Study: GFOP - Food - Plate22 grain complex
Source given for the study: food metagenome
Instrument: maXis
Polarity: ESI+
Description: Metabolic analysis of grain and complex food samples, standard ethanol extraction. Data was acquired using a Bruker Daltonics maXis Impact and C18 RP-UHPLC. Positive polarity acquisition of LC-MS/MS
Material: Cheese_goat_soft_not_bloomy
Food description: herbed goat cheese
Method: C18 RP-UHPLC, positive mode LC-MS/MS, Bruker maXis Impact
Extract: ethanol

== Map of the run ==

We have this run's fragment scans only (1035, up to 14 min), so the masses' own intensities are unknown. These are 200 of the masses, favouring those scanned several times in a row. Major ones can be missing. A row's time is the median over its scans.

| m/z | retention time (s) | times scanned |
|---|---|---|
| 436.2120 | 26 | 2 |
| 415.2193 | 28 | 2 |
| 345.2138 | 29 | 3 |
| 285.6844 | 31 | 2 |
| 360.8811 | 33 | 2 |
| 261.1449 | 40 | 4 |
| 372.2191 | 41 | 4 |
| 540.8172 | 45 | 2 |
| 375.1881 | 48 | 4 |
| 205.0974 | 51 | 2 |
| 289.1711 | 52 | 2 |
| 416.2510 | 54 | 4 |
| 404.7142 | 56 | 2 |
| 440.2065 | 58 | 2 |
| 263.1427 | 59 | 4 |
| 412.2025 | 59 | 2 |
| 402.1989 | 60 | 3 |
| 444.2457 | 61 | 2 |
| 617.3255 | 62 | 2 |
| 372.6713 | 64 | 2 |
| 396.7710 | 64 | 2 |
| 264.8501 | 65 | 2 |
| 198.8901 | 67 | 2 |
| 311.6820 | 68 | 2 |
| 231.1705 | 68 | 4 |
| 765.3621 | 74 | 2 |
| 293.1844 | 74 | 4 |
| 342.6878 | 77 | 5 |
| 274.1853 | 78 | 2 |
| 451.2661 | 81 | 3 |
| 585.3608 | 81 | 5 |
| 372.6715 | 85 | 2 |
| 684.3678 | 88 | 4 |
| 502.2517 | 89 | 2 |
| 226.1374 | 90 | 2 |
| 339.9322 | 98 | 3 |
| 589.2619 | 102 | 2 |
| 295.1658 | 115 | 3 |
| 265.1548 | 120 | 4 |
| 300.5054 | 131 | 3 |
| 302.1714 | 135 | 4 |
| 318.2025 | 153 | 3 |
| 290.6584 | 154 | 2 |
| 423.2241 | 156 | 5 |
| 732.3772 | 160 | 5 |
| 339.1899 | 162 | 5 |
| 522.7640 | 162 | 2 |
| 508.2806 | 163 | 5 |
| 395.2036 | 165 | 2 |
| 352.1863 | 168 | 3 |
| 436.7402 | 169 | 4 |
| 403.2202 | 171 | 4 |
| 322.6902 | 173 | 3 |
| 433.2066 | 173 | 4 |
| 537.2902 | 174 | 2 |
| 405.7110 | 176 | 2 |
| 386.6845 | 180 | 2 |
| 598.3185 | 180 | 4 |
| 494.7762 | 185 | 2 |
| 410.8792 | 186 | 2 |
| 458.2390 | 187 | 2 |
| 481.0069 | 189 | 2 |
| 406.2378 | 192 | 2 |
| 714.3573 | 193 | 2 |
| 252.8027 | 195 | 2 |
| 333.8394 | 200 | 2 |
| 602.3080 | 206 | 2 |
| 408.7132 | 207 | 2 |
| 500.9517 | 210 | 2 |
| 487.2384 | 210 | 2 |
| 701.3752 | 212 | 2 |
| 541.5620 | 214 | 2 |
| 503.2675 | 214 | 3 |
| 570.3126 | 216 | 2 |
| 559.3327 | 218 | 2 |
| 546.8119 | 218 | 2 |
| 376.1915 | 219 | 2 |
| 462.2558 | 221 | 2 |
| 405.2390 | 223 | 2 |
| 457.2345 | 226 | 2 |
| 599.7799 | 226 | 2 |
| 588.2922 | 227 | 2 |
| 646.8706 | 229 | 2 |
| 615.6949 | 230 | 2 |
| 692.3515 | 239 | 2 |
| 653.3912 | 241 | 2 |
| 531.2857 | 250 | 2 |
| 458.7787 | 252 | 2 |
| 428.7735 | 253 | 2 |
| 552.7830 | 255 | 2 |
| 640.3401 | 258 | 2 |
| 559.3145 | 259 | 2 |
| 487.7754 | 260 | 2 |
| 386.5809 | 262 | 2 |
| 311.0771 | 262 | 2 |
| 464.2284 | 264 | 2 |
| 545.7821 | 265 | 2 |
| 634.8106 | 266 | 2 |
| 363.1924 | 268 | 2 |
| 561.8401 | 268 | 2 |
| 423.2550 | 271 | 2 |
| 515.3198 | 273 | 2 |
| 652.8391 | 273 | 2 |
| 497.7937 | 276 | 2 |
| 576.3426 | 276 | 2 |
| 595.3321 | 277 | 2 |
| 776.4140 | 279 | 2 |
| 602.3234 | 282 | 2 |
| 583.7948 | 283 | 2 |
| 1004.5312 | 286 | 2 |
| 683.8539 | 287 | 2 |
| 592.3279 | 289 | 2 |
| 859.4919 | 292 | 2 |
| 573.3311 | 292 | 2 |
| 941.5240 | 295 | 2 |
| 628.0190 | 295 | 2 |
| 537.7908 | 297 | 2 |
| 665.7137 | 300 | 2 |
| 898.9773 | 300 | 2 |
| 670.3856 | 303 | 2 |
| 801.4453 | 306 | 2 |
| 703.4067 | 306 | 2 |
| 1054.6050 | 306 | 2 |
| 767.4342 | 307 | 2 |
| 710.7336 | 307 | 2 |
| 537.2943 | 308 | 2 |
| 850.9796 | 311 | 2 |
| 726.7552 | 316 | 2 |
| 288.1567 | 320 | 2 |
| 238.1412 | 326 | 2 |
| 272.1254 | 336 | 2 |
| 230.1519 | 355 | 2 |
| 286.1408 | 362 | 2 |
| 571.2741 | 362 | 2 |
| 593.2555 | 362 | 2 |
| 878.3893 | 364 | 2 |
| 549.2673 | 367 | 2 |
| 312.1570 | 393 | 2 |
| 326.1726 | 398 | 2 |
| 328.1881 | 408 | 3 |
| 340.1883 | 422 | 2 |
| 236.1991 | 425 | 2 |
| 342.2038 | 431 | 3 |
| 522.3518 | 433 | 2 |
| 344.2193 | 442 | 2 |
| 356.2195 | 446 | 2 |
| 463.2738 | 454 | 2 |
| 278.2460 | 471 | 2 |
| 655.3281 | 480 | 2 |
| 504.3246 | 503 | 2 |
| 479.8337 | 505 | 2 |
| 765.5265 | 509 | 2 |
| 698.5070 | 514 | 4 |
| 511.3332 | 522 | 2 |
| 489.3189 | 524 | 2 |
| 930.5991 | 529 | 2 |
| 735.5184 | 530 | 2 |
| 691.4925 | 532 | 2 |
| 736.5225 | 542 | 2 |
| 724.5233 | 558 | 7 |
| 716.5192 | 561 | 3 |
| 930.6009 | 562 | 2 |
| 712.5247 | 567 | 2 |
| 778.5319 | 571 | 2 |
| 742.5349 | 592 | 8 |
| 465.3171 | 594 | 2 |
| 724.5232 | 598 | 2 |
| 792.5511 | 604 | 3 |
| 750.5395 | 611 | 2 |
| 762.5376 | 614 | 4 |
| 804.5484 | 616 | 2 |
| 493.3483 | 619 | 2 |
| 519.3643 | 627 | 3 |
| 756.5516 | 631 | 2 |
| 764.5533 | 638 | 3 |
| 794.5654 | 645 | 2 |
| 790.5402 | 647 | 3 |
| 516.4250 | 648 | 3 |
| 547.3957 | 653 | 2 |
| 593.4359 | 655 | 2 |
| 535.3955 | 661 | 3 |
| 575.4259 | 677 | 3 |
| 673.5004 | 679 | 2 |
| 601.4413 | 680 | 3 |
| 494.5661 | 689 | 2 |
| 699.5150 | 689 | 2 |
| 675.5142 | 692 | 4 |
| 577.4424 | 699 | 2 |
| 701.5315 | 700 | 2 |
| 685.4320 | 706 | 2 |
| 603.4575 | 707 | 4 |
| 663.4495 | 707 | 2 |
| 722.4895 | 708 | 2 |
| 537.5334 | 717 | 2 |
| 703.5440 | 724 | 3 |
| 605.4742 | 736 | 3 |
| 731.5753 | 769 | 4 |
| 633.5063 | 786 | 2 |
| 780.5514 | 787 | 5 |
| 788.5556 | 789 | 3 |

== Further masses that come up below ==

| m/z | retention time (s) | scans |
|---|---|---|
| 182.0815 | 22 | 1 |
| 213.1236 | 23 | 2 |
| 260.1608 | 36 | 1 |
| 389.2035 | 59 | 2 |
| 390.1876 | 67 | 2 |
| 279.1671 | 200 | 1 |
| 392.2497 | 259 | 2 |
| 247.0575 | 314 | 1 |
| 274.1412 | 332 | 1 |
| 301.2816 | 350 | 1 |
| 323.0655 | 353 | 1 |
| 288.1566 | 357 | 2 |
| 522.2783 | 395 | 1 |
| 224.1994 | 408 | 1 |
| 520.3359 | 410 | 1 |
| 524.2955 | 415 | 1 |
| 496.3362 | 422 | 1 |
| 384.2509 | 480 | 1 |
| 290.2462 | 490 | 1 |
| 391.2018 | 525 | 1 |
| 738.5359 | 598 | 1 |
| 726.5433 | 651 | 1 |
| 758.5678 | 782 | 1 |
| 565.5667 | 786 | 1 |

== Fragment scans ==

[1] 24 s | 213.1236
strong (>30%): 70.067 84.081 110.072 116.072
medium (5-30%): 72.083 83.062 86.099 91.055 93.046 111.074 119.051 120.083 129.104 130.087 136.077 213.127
[M+H]+ of C10H16N2O3; a weak lead is Pro-Pro, O=C(O)C1CCCN1C(=O)C1CCCN1 or something close to it.
Fragment ions: m/z 70.067 C4H8N+ | m/z 84.081 C5H10N+ | m/z 91.055 C7H7+ | m/z 93.046 C5H5N2+ | m/z 116.072 C5H10NO2+ | m/z 129.104 C6H13N2O+ | m/z 130.087 C6H12NO2+

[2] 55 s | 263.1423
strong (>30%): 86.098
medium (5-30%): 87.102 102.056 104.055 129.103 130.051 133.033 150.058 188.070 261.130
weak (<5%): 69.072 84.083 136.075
Formula C11H22N2O3S, ion [M+H]+. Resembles H-Ile-Met-OH (CCC(C)C(N)C(=O)NC(CCSC)C(=O)O) but not peak for peak; possibly an isomer. Alternative with the same formula: Leu-met (CSCCC(NC(=O)C(N)CC(C)C)C(=O)O).
Fragment ions: m/z 69.072 C5H9+ | m/z 86.098 C5H12N+ | m/z 133.033 C5H9O2S+ | m/z 150.058 C5H12NO2S+

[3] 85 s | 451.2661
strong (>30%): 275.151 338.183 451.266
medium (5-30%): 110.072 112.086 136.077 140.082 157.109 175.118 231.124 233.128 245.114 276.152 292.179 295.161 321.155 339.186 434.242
[M+H]+ of C21H34N6O5; a weak lead is Arg-Tyr-Ile, CCC(C)C(NC(=O)C(Cc1ccc(O)cc1)NC(=O)C(N)CCCN=C(N)N)C(=O)O or something close to it.
Structure candidates for C21H34N6O5 [M+H]+, most likely first: Arg-Tyr-Ile, CCC(C)C(NC(=O)C(Cc1ccc(O)cc1)NC(=O)C(N)CCCN=C(N)N)C(=O)O, p=0.05 | Arg-Tyr-Leu, CC(C)CC(NC(=O)C(Cc1ccc(O)cc1)NC(=O)C(N)CCCN=C(N)N)C(=O)O, p=0.05 | something else, p=0.90
Fragment ions: m/z 110.072 C5H8N3+ | m/z 112.086 C5H10N3+ | m/z 136.077 C8H10NO+ | m/z 140.082 C6H10N3O+ | m/z 157.109 C6H13N4O+ | m/z 175.118 C6H15N4O2+ | m/z 233.128 C13H17N2O2+ | m/z 295.161 C15H23N2O4+ | m/z 321.155 C15H21N4O4+ | m/z 434.242 C21H32N5O5+ | m/z 451.266 precursor

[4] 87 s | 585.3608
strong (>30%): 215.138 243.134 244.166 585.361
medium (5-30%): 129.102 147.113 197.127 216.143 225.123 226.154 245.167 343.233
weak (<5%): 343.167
[M+H]+ of C27H48N6O8; a weak lead is CCC(C)C(NC(=O)C(N)CCC(=O)O)C(=O)NC(C(=O)N1CCCC1C(=O)NC(CCCCN)C(=O)O)C(C)C or something close to it.
Structure candidates for C27H48N6O8 [M+H]+, most likely first: CCC(C)C(NC(=O)C(N)CCC(=O)O)C(=O)NC(C(=O)N1CCCC1C(=O)NC(CCCCN)C(=O)O)C(C)C, p=0.21 | something else, p=0.79
Fragment ions: m/z 129.102 C6H13N2O+ | m/z 147.113 C6H15N2O2+ | m/z 197.127 C10H17N2O2+ | m/z 215.138 C10H19N2O3+ | m/z 225.123 C11H17N2O3+ | m/z 226.154 C11H20N3O2+ | m/z 244.166 C11H22N3O3+ | m/z 585.361 precursor

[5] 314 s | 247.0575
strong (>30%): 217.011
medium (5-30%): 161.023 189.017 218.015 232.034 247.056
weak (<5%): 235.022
[M+H]+ of C13H10O5, probably Isopimpinellin, COc1c2ccoc2c(OC)c2oc(=O)ccc12.
Structure candidates for C13H10O5 [M+H]+, most likely first: Isopimpinellin, COc1c2ccoc2c(OC)c2oc(=O)ccc12, p=0.81 | 4,9-dimethoxyfuro[2,3-g]chromen-6-one, COc1c2ccc(=O)oc2c(OC)c2ccoc12, p=0.03 | something else, p=0.16
Fragment ions: m/z 161.023 C9H5O3+

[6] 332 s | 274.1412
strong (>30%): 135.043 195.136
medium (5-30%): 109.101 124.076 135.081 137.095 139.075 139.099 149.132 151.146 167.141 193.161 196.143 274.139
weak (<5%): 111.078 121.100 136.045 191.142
Tentatively Piperamide-C5:1, O=C(C=CCCc1ccc2c(c1)OCO2)N1CCCC1 (C16H19NO3, [M+H]+).
Structure candidates for C16H19NO3 [M+H]+, most likely first: Piperamide-C5:1, O=C(C=CCCc1ccc2c(c1)OCO2)N1CCCC1, p=0.63 | something else, p=0.37
Fragment ions: m/z 109.101 C8H13+ | m/z 124.076 C7H10NO+ | m/z 135.043 C8H7O2+ | m/z 135.081 C9H11O+ | m/z 137.095 C9H13O+ | m/z 139.075 C8H11O2+ | m/z 149.132 C11H17+

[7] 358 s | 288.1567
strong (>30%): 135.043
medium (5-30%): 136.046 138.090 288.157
C17H21NO3, seen as [M+H]+. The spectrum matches Piperanine, O=C(C=CCCc1ccc2c(c1)OCO2)N1CCCCC1 (MSI level 2).
Fragment ions: m/z 135.043 C8H7O2+ methylenedioxybenzyl or methoxybenzoyl | m/z 138.090 C8H12NO+ from *C=CC(=O)N1CCCCC1 | m/z 288.157 precursor

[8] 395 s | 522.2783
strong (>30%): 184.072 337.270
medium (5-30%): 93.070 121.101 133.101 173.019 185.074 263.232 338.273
A weak lead: LPS 18:2, C24H44NO9P, [M+H]+.
Fragment ions: m/z 93.070 C7H9+ | m/z 121.101 C9H13+ | m/z 133.101 C10H13+ | m/z 173.019 C3H10O6P+ | m/z 184.072 C5H15NO4P+ | m/z 337.270 C21H37O3+

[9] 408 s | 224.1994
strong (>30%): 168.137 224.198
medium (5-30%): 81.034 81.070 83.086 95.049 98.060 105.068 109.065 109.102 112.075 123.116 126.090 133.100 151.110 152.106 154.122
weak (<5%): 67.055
Likely the lipid FA 10:2 amide of isobutylamine (C14H25NO, [M+H]+).
Fragment ions: m/z 67.055 C5H7+ | m/z 81.034 C5H5O+ | m/z 81.070 C6H9+ | m/z 83.086 C6H11+ | m/z 95.049 C6H7O+ | m/z 98.060 C5H8NO+ | m/z 105.068 C8H9+ | m/z 109.065 C7H9O+ | m/z 109.102 C8H13+ | m/z 112.075 C6H10NO+ | m/z 123.116 C9H15+ | m/z 126.090 C7H12NO+ | m/z 151.110 C10H15O+ | m/z 152.106 C9H14NO+ | m/z 154.122 C9H16NO+ | m/z 168.137 C10H18NO+ | m/z 224.198 precursor

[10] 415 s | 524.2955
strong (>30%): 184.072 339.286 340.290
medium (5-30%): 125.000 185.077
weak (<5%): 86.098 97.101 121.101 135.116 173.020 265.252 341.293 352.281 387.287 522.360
A weak lead: LPS 18:1, C24H46NO9P, [M+H]+.
Fragment ions: m/z 125.000 C2H6O4P+ | m/z 135.116 C10H15+ | m/z 173.020 C3H10O6P+ | m/z 184.072 C5H15NO4P+ | m/z 265.252 C18H33O+ | m/z 339.286 C21H39O3+

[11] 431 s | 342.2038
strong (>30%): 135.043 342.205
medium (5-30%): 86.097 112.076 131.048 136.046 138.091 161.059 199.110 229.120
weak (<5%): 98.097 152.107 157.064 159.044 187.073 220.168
[M+H]+ of Pipernonaline (C21H27NO3); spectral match. O=C(C=CCCCCC=Cc1ccc2c(c1)OCO2)N1CCCCC1.
Fragment ions: m/z 86.097 C5H12N+ from *N1CCCCC1 | m/z 98.097 C6H12N+ | m/z 112.076 C6H10NO+ from *C(=O)N1CCCCC1 | m/z 131.048 C9H7O+ | m/z 135.043 C8H7O2+ | m/z 138.091 C8H12NO+ from *C=CC(=O)N1CCCCC1 | m/z 152.107 C9H14NO+ from *CC=CC(=O)N1CCCCC1 | m/z 157.064 C11H9O+ | m/z 159.044 C10H7O2+ | m/z 161.059 C10H9O2+ from *CC=Cc1ccc2c(c1)OCO2 | m/z 187.073 C12H11O2+ | m/z 199.110 C14H15O+ | m/z 220.168 C14H22NO+ from *C=CCCCCC=CC(=O)N1CCCCC1 | m/z 229.120 C15H17O2+ from *C=CCCCCC=Cc1ccc2c(c1)OCO2 | m/z 342.205 precursor

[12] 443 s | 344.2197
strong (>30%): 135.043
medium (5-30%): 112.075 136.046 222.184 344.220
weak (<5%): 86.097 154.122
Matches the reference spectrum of Piperolein B. Formula C21H29NO3, ion [M+H]+, structure O=C(CCCCCCC=Cc1ccc2c(c1)OCO2)N1CCCCC1.
Fragment ions: m/z 86.097 C5H12N+ from *N1CCCCC1 | m/z 112.075 C6H10NO+ from *C(=O)N1CCCCC1 | m/z 135.043 C8H7O2+ | m/z 154.122 C9H16NO+ from *CCCC(=O)N1CCCCC1 | m/z 222.184 C14H24NO+ from *C=CCCCCCCC(=O)N1CCCCC1 | m/z 344.220 precursor

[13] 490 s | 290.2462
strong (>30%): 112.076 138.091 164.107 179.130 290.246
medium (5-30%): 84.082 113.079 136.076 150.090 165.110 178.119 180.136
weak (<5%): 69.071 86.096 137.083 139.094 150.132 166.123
A weak lead: FA 14:3 amide of piperidine, C19H31NO, [M+H]+.
Fragment ions: m/z 84.082 C5H10N+ | m/z 86.096 C5H12N+ | m/z 112.076 C6H10NO+ | m/z 136.076 C8H10NO+ | m/z 138.091 C8H12NO+ | m/z 150.090 C9H12NO+ | m/z 164.107 C10H14NO+ | m/z 166.123 C10H16NO+ | m/z 290.246 precursor

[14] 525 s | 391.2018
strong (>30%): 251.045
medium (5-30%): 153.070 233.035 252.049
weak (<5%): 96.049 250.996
[M+H]+ of C22H31O4P; a weak lead is Isodecyl diphenyl phosphate, CC(C)CCCCCCCOP(=O)(Oc1ccccc1)Oc1ccccc1 or something close to it.
Structure candidates for C22H31O4P [M+H]+, most likely first: Isodecyl diphenyl phosphate, CC(C)CCCCCCCOP(=O)(Oc1ccccc1)Oc1ccccc1, p=0.22 | something else, p=0.78
Fragment ions: m/z 153.070 C12H9+ | m/z 233.035 C12H10O3P+ | m/z 251.045 C12H12O4P+

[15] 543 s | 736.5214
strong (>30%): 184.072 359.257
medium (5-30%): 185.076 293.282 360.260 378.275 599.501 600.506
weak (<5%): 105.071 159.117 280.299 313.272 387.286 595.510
Level 3: PC O-34:6 | C42H74NO7P | [M+H]+.
Fragment ions: m/z 184.072 C5H15NO4P+ | m/z 280.299 C19H38N+ | m/z 293.282 C20H37O+ | m/z 359.257 C23H35O3+ | m/z 595.510 C40H67O3+

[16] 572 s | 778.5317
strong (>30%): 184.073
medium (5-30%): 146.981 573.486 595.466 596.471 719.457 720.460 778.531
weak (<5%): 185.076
Lipid PC 36:6 (C44H76NO8P, [M+H]+); chains and positions are not fixed.
Fragment ions: m/z 184.073 C5H15NO4P+ | m/z 573.486 C37H65O4+ | m/z 719.457 C41H68O8P+ | m/z 778.531 precursor

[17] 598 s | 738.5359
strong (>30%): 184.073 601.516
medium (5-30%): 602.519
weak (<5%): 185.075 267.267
Lipid: PC O-34:5 (C42H76NO7P, [M+H]+).
Fragment ions: m/z 184.073 C5H15NO4P+

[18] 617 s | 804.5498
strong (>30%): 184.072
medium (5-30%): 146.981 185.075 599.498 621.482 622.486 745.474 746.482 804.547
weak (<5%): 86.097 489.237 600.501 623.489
Lipid PC 38:7 (C46H78NO8P, [M+H]+); chains and positions are not fixed.
Fragment ions: m/z 86.097 C5H12N+ | m/z 184.072 C5H15NO4P+ | m/z 745.474 C43H70O8P+ | m/z 746.482 C42H69NO8P+

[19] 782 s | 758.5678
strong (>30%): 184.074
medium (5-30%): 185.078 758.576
Lipid PC 34:2 (C42H80NO8P, [M+H]+); chains and positions are not fixed.

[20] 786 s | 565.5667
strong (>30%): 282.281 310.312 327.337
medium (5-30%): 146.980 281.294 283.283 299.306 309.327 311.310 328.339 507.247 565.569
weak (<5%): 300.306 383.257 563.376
Likely N-[2-(hexadecanoylamino)ethyl]octadecanamide, CCCCCCCCCCCCCCCCCC(=O)NCCNC(=O)CCCCCCCCCCCCCCC or a close isomer (C36H72N2O2, [M+H]+). Class: Fatty Acyls.
Fragment ions: m/z 281.294 C18H37N2+ | m/z 282.281 C18H36NO+ | m/z 299.306 C18H39N2O+ | m/z 309.327 C20H41N2+ | m/z 310.312 C20H40NO+ | m/z 327.337 C20H43N2O+ | m/z 565.569 precursor

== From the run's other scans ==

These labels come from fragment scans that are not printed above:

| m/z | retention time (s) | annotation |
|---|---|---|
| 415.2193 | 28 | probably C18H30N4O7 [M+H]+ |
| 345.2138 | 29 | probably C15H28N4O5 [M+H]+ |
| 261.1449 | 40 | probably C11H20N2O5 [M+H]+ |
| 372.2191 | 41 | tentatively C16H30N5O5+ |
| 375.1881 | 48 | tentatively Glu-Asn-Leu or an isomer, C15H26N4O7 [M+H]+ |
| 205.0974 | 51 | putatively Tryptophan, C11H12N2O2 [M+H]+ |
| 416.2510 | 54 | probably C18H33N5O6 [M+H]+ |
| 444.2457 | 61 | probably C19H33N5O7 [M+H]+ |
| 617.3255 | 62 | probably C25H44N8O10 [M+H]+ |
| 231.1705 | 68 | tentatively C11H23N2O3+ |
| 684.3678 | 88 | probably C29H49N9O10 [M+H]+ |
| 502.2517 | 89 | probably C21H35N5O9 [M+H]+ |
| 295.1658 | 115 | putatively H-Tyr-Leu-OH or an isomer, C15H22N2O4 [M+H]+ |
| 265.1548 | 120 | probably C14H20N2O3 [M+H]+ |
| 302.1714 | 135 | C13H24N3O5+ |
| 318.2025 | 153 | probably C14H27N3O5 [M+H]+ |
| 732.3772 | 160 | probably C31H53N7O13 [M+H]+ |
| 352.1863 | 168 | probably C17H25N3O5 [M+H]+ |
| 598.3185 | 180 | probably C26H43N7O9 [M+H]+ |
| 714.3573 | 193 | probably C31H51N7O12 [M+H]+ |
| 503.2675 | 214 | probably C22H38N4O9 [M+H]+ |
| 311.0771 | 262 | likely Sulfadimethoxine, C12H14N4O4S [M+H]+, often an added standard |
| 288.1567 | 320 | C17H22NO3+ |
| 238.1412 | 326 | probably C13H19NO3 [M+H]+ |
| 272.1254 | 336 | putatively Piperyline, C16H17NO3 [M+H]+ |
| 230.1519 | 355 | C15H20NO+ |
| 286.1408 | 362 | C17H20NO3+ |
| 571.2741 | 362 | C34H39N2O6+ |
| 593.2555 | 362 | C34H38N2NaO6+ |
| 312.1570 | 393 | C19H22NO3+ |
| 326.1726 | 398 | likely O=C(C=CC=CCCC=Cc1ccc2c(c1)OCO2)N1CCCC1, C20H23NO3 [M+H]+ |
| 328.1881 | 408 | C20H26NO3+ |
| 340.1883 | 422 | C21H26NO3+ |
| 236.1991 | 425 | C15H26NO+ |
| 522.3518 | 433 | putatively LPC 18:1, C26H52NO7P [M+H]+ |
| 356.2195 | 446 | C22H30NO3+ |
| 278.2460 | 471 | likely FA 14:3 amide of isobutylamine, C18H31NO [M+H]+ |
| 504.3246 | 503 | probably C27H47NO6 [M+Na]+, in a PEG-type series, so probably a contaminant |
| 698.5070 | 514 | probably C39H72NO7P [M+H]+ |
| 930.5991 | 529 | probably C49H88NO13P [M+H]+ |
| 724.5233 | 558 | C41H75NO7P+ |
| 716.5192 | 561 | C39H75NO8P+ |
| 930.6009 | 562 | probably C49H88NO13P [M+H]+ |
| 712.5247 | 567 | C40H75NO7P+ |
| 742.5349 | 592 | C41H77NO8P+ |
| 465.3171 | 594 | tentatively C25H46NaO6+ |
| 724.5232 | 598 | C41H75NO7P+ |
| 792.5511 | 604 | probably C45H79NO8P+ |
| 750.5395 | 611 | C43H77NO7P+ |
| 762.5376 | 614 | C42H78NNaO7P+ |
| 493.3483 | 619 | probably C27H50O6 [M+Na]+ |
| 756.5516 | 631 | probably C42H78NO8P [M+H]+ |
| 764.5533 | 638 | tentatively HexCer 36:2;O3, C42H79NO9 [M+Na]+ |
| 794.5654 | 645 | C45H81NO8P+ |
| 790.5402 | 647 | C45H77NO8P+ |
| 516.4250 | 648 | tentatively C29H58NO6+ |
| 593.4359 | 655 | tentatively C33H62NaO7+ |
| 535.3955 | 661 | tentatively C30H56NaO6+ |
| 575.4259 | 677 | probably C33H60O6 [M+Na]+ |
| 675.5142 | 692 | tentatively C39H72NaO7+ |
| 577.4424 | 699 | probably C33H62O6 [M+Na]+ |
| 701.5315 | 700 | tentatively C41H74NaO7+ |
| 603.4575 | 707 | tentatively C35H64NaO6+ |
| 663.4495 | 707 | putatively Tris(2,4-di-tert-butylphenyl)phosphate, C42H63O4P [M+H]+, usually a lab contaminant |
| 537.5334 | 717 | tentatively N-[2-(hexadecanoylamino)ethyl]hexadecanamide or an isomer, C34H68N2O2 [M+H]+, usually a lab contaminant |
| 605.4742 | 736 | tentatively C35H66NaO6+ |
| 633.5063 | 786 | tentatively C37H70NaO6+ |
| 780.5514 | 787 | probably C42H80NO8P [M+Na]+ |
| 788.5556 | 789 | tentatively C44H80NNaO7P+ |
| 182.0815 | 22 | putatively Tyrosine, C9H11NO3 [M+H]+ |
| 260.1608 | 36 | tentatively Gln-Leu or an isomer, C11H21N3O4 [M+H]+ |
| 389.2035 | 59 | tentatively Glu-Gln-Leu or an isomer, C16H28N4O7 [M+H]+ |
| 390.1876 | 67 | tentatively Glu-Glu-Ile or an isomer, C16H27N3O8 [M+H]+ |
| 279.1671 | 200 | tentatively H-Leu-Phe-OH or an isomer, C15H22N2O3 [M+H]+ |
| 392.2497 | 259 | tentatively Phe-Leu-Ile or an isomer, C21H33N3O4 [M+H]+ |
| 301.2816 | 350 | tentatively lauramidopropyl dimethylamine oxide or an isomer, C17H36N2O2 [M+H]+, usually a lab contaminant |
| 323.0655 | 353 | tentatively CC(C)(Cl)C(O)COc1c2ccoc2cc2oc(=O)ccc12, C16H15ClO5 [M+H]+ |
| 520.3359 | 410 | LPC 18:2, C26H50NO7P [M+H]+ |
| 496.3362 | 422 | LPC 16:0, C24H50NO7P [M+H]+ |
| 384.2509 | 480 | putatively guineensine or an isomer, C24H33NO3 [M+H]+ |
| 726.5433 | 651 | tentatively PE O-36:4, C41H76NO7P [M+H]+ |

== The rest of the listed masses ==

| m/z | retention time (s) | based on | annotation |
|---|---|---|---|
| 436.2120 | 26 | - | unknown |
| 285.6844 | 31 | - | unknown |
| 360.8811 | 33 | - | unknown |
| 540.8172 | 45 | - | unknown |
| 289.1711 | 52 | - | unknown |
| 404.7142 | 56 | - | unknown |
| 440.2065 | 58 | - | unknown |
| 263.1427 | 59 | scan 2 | tentatively H-Ile-Met-OH or an isomer, C11H22N2O3S [M+H]+ |
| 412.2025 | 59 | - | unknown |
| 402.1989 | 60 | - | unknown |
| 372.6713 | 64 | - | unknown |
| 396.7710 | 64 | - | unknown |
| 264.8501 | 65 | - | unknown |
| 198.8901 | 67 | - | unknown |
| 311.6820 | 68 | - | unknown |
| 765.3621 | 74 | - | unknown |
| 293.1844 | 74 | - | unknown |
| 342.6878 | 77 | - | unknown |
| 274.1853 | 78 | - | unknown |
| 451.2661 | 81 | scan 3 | tentatively Arg-Tyr-Ile or an isomer, C21H34N6O5 [M+H]+ |
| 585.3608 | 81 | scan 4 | tentatively CCC(C)C(NC(=O)C(N)CCC(=O)O)C(=O)NC(C(=O)N1CCCC1C(=O)NC(CCCCN)C(=O)O)C(C)C or an isomer, C27H48N6O8 [M+H]+ |
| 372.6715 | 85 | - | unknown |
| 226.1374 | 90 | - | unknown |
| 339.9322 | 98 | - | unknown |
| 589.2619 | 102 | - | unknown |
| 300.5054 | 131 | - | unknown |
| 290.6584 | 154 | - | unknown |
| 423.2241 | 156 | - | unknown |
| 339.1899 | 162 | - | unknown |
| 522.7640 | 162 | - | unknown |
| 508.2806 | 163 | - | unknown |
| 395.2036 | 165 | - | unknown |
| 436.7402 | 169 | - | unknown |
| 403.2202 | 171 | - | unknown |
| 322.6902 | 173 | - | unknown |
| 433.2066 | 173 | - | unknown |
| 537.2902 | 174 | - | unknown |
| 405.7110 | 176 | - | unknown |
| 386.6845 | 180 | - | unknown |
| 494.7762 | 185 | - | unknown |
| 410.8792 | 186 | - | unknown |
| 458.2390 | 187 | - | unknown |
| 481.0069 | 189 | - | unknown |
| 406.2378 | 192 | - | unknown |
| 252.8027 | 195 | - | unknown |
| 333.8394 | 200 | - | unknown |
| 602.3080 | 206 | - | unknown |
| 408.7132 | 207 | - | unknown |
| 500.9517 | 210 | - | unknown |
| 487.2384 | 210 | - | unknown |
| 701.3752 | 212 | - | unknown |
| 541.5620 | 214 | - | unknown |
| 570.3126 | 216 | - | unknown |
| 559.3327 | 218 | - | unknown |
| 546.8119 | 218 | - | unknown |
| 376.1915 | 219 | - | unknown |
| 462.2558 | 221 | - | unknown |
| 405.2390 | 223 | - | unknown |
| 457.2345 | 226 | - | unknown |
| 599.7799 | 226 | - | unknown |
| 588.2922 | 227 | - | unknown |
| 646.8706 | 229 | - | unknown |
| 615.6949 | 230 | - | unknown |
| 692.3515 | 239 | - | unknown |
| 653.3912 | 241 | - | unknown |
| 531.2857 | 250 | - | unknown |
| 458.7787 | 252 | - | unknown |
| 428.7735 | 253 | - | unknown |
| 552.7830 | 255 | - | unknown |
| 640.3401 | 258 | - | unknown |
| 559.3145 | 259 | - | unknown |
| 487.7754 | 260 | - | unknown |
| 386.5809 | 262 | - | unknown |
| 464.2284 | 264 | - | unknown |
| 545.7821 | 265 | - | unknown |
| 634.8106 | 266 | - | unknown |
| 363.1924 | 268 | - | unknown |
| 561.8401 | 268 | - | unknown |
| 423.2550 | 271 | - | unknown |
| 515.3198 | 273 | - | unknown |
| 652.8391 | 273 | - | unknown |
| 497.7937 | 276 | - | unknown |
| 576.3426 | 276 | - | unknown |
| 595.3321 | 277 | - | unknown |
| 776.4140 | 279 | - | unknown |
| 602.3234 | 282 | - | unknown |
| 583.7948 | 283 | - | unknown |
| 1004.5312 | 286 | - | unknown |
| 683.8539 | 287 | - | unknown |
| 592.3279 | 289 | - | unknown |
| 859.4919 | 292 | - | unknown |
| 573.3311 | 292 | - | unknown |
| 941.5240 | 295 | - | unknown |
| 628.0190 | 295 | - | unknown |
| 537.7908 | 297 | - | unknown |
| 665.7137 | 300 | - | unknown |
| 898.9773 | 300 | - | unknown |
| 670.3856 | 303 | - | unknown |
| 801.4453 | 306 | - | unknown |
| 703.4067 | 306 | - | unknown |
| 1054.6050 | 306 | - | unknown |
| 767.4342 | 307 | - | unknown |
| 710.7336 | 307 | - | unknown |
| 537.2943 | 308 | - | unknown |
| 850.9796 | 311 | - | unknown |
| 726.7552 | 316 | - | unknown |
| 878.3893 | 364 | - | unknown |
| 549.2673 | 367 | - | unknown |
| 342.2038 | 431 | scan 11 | putatively Pipernonaline, C21H27NO3 [M+H]+ |
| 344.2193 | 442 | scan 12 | putatively Piperolein B, C21H29NO3 [M+H]+ |
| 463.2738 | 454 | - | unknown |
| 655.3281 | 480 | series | likely an ethoxylated polymer, one of a series with steps of C2H4O |
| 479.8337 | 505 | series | likely an ethoxylated polymer, one of a series with steps of C2H4O |
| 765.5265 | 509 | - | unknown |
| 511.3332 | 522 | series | likely an ethoxylated polymer, one of a series with steps of C2H4O |
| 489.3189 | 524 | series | likely an ethoxylated polymer, one of a series with steps of C2H4O |
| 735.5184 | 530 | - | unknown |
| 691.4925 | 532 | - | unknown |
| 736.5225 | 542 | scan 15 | PC O-34:6, C42H74NO7P [M+H]+ |
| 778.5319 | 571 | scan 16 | PC 36:6, C44H76NO8P [M+H]+ |
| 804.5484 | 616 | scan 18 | PC 38:7, C46H78NO8P [M+H]+ |
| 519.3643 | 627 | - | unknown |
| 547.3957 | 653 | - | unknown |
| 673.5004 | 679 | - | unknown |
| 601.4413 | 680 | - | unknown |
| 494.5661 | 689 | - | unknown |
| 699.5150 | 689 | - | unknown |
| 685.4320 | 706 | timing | probably [M+Na]+ of the molecule that gives 663.4495 (putatively Tris(2,4-di-tert-butylphenyl)phosphate), usually a lab contaminant |
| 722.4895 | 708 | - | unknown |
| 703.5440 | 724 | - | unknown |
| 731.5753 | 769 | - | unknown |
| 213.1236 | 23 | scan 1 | tentatively Pro-Pro or an isomer, C10H16N2O3 [M+H]+ |
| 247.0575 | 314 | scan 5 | likely Isopimpinellin, C13H10O5 [M+H]+ |
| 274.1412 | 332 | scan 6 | tentatively Piperamide-C5:1, C16H19NO3 [M+H]+ |
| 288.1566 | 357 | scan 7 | putatively Piperanine, C17H21NO3 [M+H]+ |
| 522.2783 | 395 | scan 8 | tentatively LPS 18:2, C24H44NO9P [M+H]+ |
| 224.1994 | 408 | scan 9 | likely FA 10:2 amide of isobutylamine, C14H25NO [M+H]+ |
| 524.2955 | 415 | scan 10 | tentatively LPS 18:1, C24H46NO9P [M+H]+ |
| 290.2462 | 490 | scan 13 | tentatively FA 14:3 amide of piperidine, C19H31NO [M+H]+ |
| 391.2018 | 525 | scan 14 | tentatively Isodecyl diphenyl phosphate or an isomer, C22H31O4P [M+H]+, usually a lab contaminant |
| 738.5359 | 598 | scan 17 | PC O-34:5, C42H76NO7P [M+H]+ |
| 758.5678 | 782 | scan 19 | PC 34:2, C42H80NO8P [M+H]+ |
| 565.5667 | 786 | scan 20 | likely N-[2-(hexadecanoylamino)ethyl]octadecanamide or an isomer, C36H72N2O2 [M+H]+, usually a lab contaminant |

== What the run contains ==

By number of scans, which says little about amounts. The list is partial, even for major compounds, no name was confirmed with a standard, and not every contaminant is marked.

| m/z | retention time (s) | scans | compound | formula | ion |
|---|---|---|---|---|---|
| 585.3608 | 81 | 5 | tentatively CCC(C)C(NC(=O)C(N)CCC(=O)O)C(=O)NC(C(=O)N1CCCC1C(=O)NC(CCCCN)C(=O)O)C(C)C or an isomer | C27H48N6O8 | [M+H]+ |
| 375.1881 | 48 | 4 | tentatively Glu-Asn-Leu or an isomer | C15H26N4O7 | [M+H]+ |
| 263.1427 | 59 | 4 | tentatively H-Ile-Met-OH or an isomer | C11H22N2O3S | [M+H]+ |
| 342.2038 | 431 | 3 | putatively Pipernonaline | C21H27NO3 | [M+H]+ |
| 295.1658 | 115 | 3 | putatively H-Tyr-Leu-OH or an isomer | C15H22N2O4 | [M+H]+ |
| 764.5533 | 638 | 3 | tentatively HexCer 36:2;O3 | C42H79NO9 | [M+Na]+ |
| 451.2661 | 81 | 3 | tentatively Arg-Tyr-Ile or an isomer | C21H34N6O5 | [M+H]+ |
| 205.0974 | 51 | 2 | putatively Tryptophan | C11H12N2O2 | [M+H]+ |
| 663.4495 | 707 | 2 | putatively Tris(2,4-di-tert-butylphenyl)phosphate, usually a lab contaminant | C42H63O4P | [M+H]+ |
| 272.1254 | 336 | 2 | putatively Piperyline | C16H17NO3 | [M+H]+ |
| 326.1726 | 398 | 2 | likely O=C(C=CC=CCCC=Cc1ccc2c(c1)OCO2)N1CCCC1 | C20H23NO3 | [M+H]+ |
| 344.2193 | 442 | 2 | putatively Piperolein B | C21H29NO3 | [M+H]+ |
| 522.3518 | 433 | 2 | putatively LPC 18:1 | C26H52NO7P | [M+H]+ |
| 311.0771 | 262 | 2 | likely Sulfadimethoxine, often an added standard | C12H14N4O4S | [M+H]+ |
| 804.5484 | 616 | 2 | PC 38:7 | C46H78NO8P | [M+H]+ |
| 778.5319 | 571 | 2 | PC 36:6 | C44H76NO8P | [M+H]+ |
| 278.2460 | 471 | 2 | likely FA 14:3 amide of isobutylamine | C18H31NO | [M+H]+ |
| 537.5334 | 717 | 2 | tentatively N-[2-(hexadecanoylamino)ethyl]hexadecanamide or an isomer, usually a lab contaminant | C34H68N2O2 | [M+H]+ |
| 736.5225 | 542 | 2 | PC O-34:6 | C42H74NO7P | [M+H]+ |
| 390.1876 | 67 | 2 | tentatively Glu-Glu-Ile or an isomer | C16H27N3O8 | [M+H]+ |
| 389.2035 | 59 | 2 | tentatively Glu-Gln-Leu or an isomer | C16H28N4O7 | [M+H]+ |
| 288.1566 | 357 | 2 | putatively Piperanine | C17H21NO3 | [M+H]+ |
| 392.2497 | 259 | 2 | tentatively Phe-Leu-Ile or an isomer | C21H33N3O4 | [M+H]+ |
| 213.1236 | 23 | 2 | tentatively Pro-Pro or an isomer | C10H16N2O3 | [M+H]+ |
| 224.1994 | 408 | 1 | likely FA 10:2 amide of isobutylamine | C14H25NO | [M+H]+ |
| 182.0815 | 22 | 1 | putatively Tyrosine | C9H11NO3 | [M+H]+ |
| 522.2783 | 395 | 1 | tentatively LPS 18:2 | C24H44NO9P | [M+H]+ |
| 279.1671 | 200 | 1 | tentatively H-Leu-Phe-OH or an isomer | C15H22N2O3 | [M+H]+ |
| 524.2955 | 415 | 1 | tentatively LPS 18:1 | C24H46NO9P | [M+H]+ |
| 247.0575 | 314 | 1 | likely Isopimpinellin | C13H10O5 | [M+H]+ |
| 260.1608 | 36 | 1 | tentatively Gln-Leu or an isomer | C11H21N3O4 | [M+H]+ |
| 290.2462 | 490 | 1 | tentatively FA 14:3 amide of piperidine | C19H31NO | [M+H]+ |
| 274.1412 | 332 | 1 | tentatively Piperamide-C5:1 | C16H19NO3 | [M+H]+ |
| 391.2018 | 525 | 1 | tentatively Isodecyl diphenyl phosphate or an isomer, usually a lab contaminant | C22H31O4P | [M+H]+ |
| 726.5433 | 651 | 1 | tentatively PE O-36:4 | C41H76NO7P | [M+H]+ |
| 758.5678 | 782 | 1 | PC 34:2 | C42H80NO8P | [M+H]+ |
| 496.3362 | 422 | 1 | LPC 16:0 | C24H50NO7P | [M+H]+ |
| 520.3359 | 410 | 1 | LPC 18:2 | C26H50NO7P | [M+H]+ |
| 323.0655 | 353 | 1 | tentatively CC(C)(Cl)C(O)COc1c2ccoc2cc2oc(=O)ccc12 | C16H15ClO5 | [M+H]+ |
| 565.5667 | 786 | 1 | likely N-[2-(hexadecanoylamino)ethyl]octadecanamide or an isomer, usually a lab contaminant | C36H72N2O2 | [M+H]+ |
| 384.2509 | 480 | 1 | putatively guineensine or an isomer | C24H33NO3 | [M+H]+ |
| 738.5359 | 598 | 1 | PC O-34:5 | C42H76NO7P | [M+H]+ |
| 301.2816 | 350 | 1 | tentatively lauramidopropyl dimethylamine oxide or an isomer, usually a lab contaminant | C17H36N2O2 | [M+H]+ |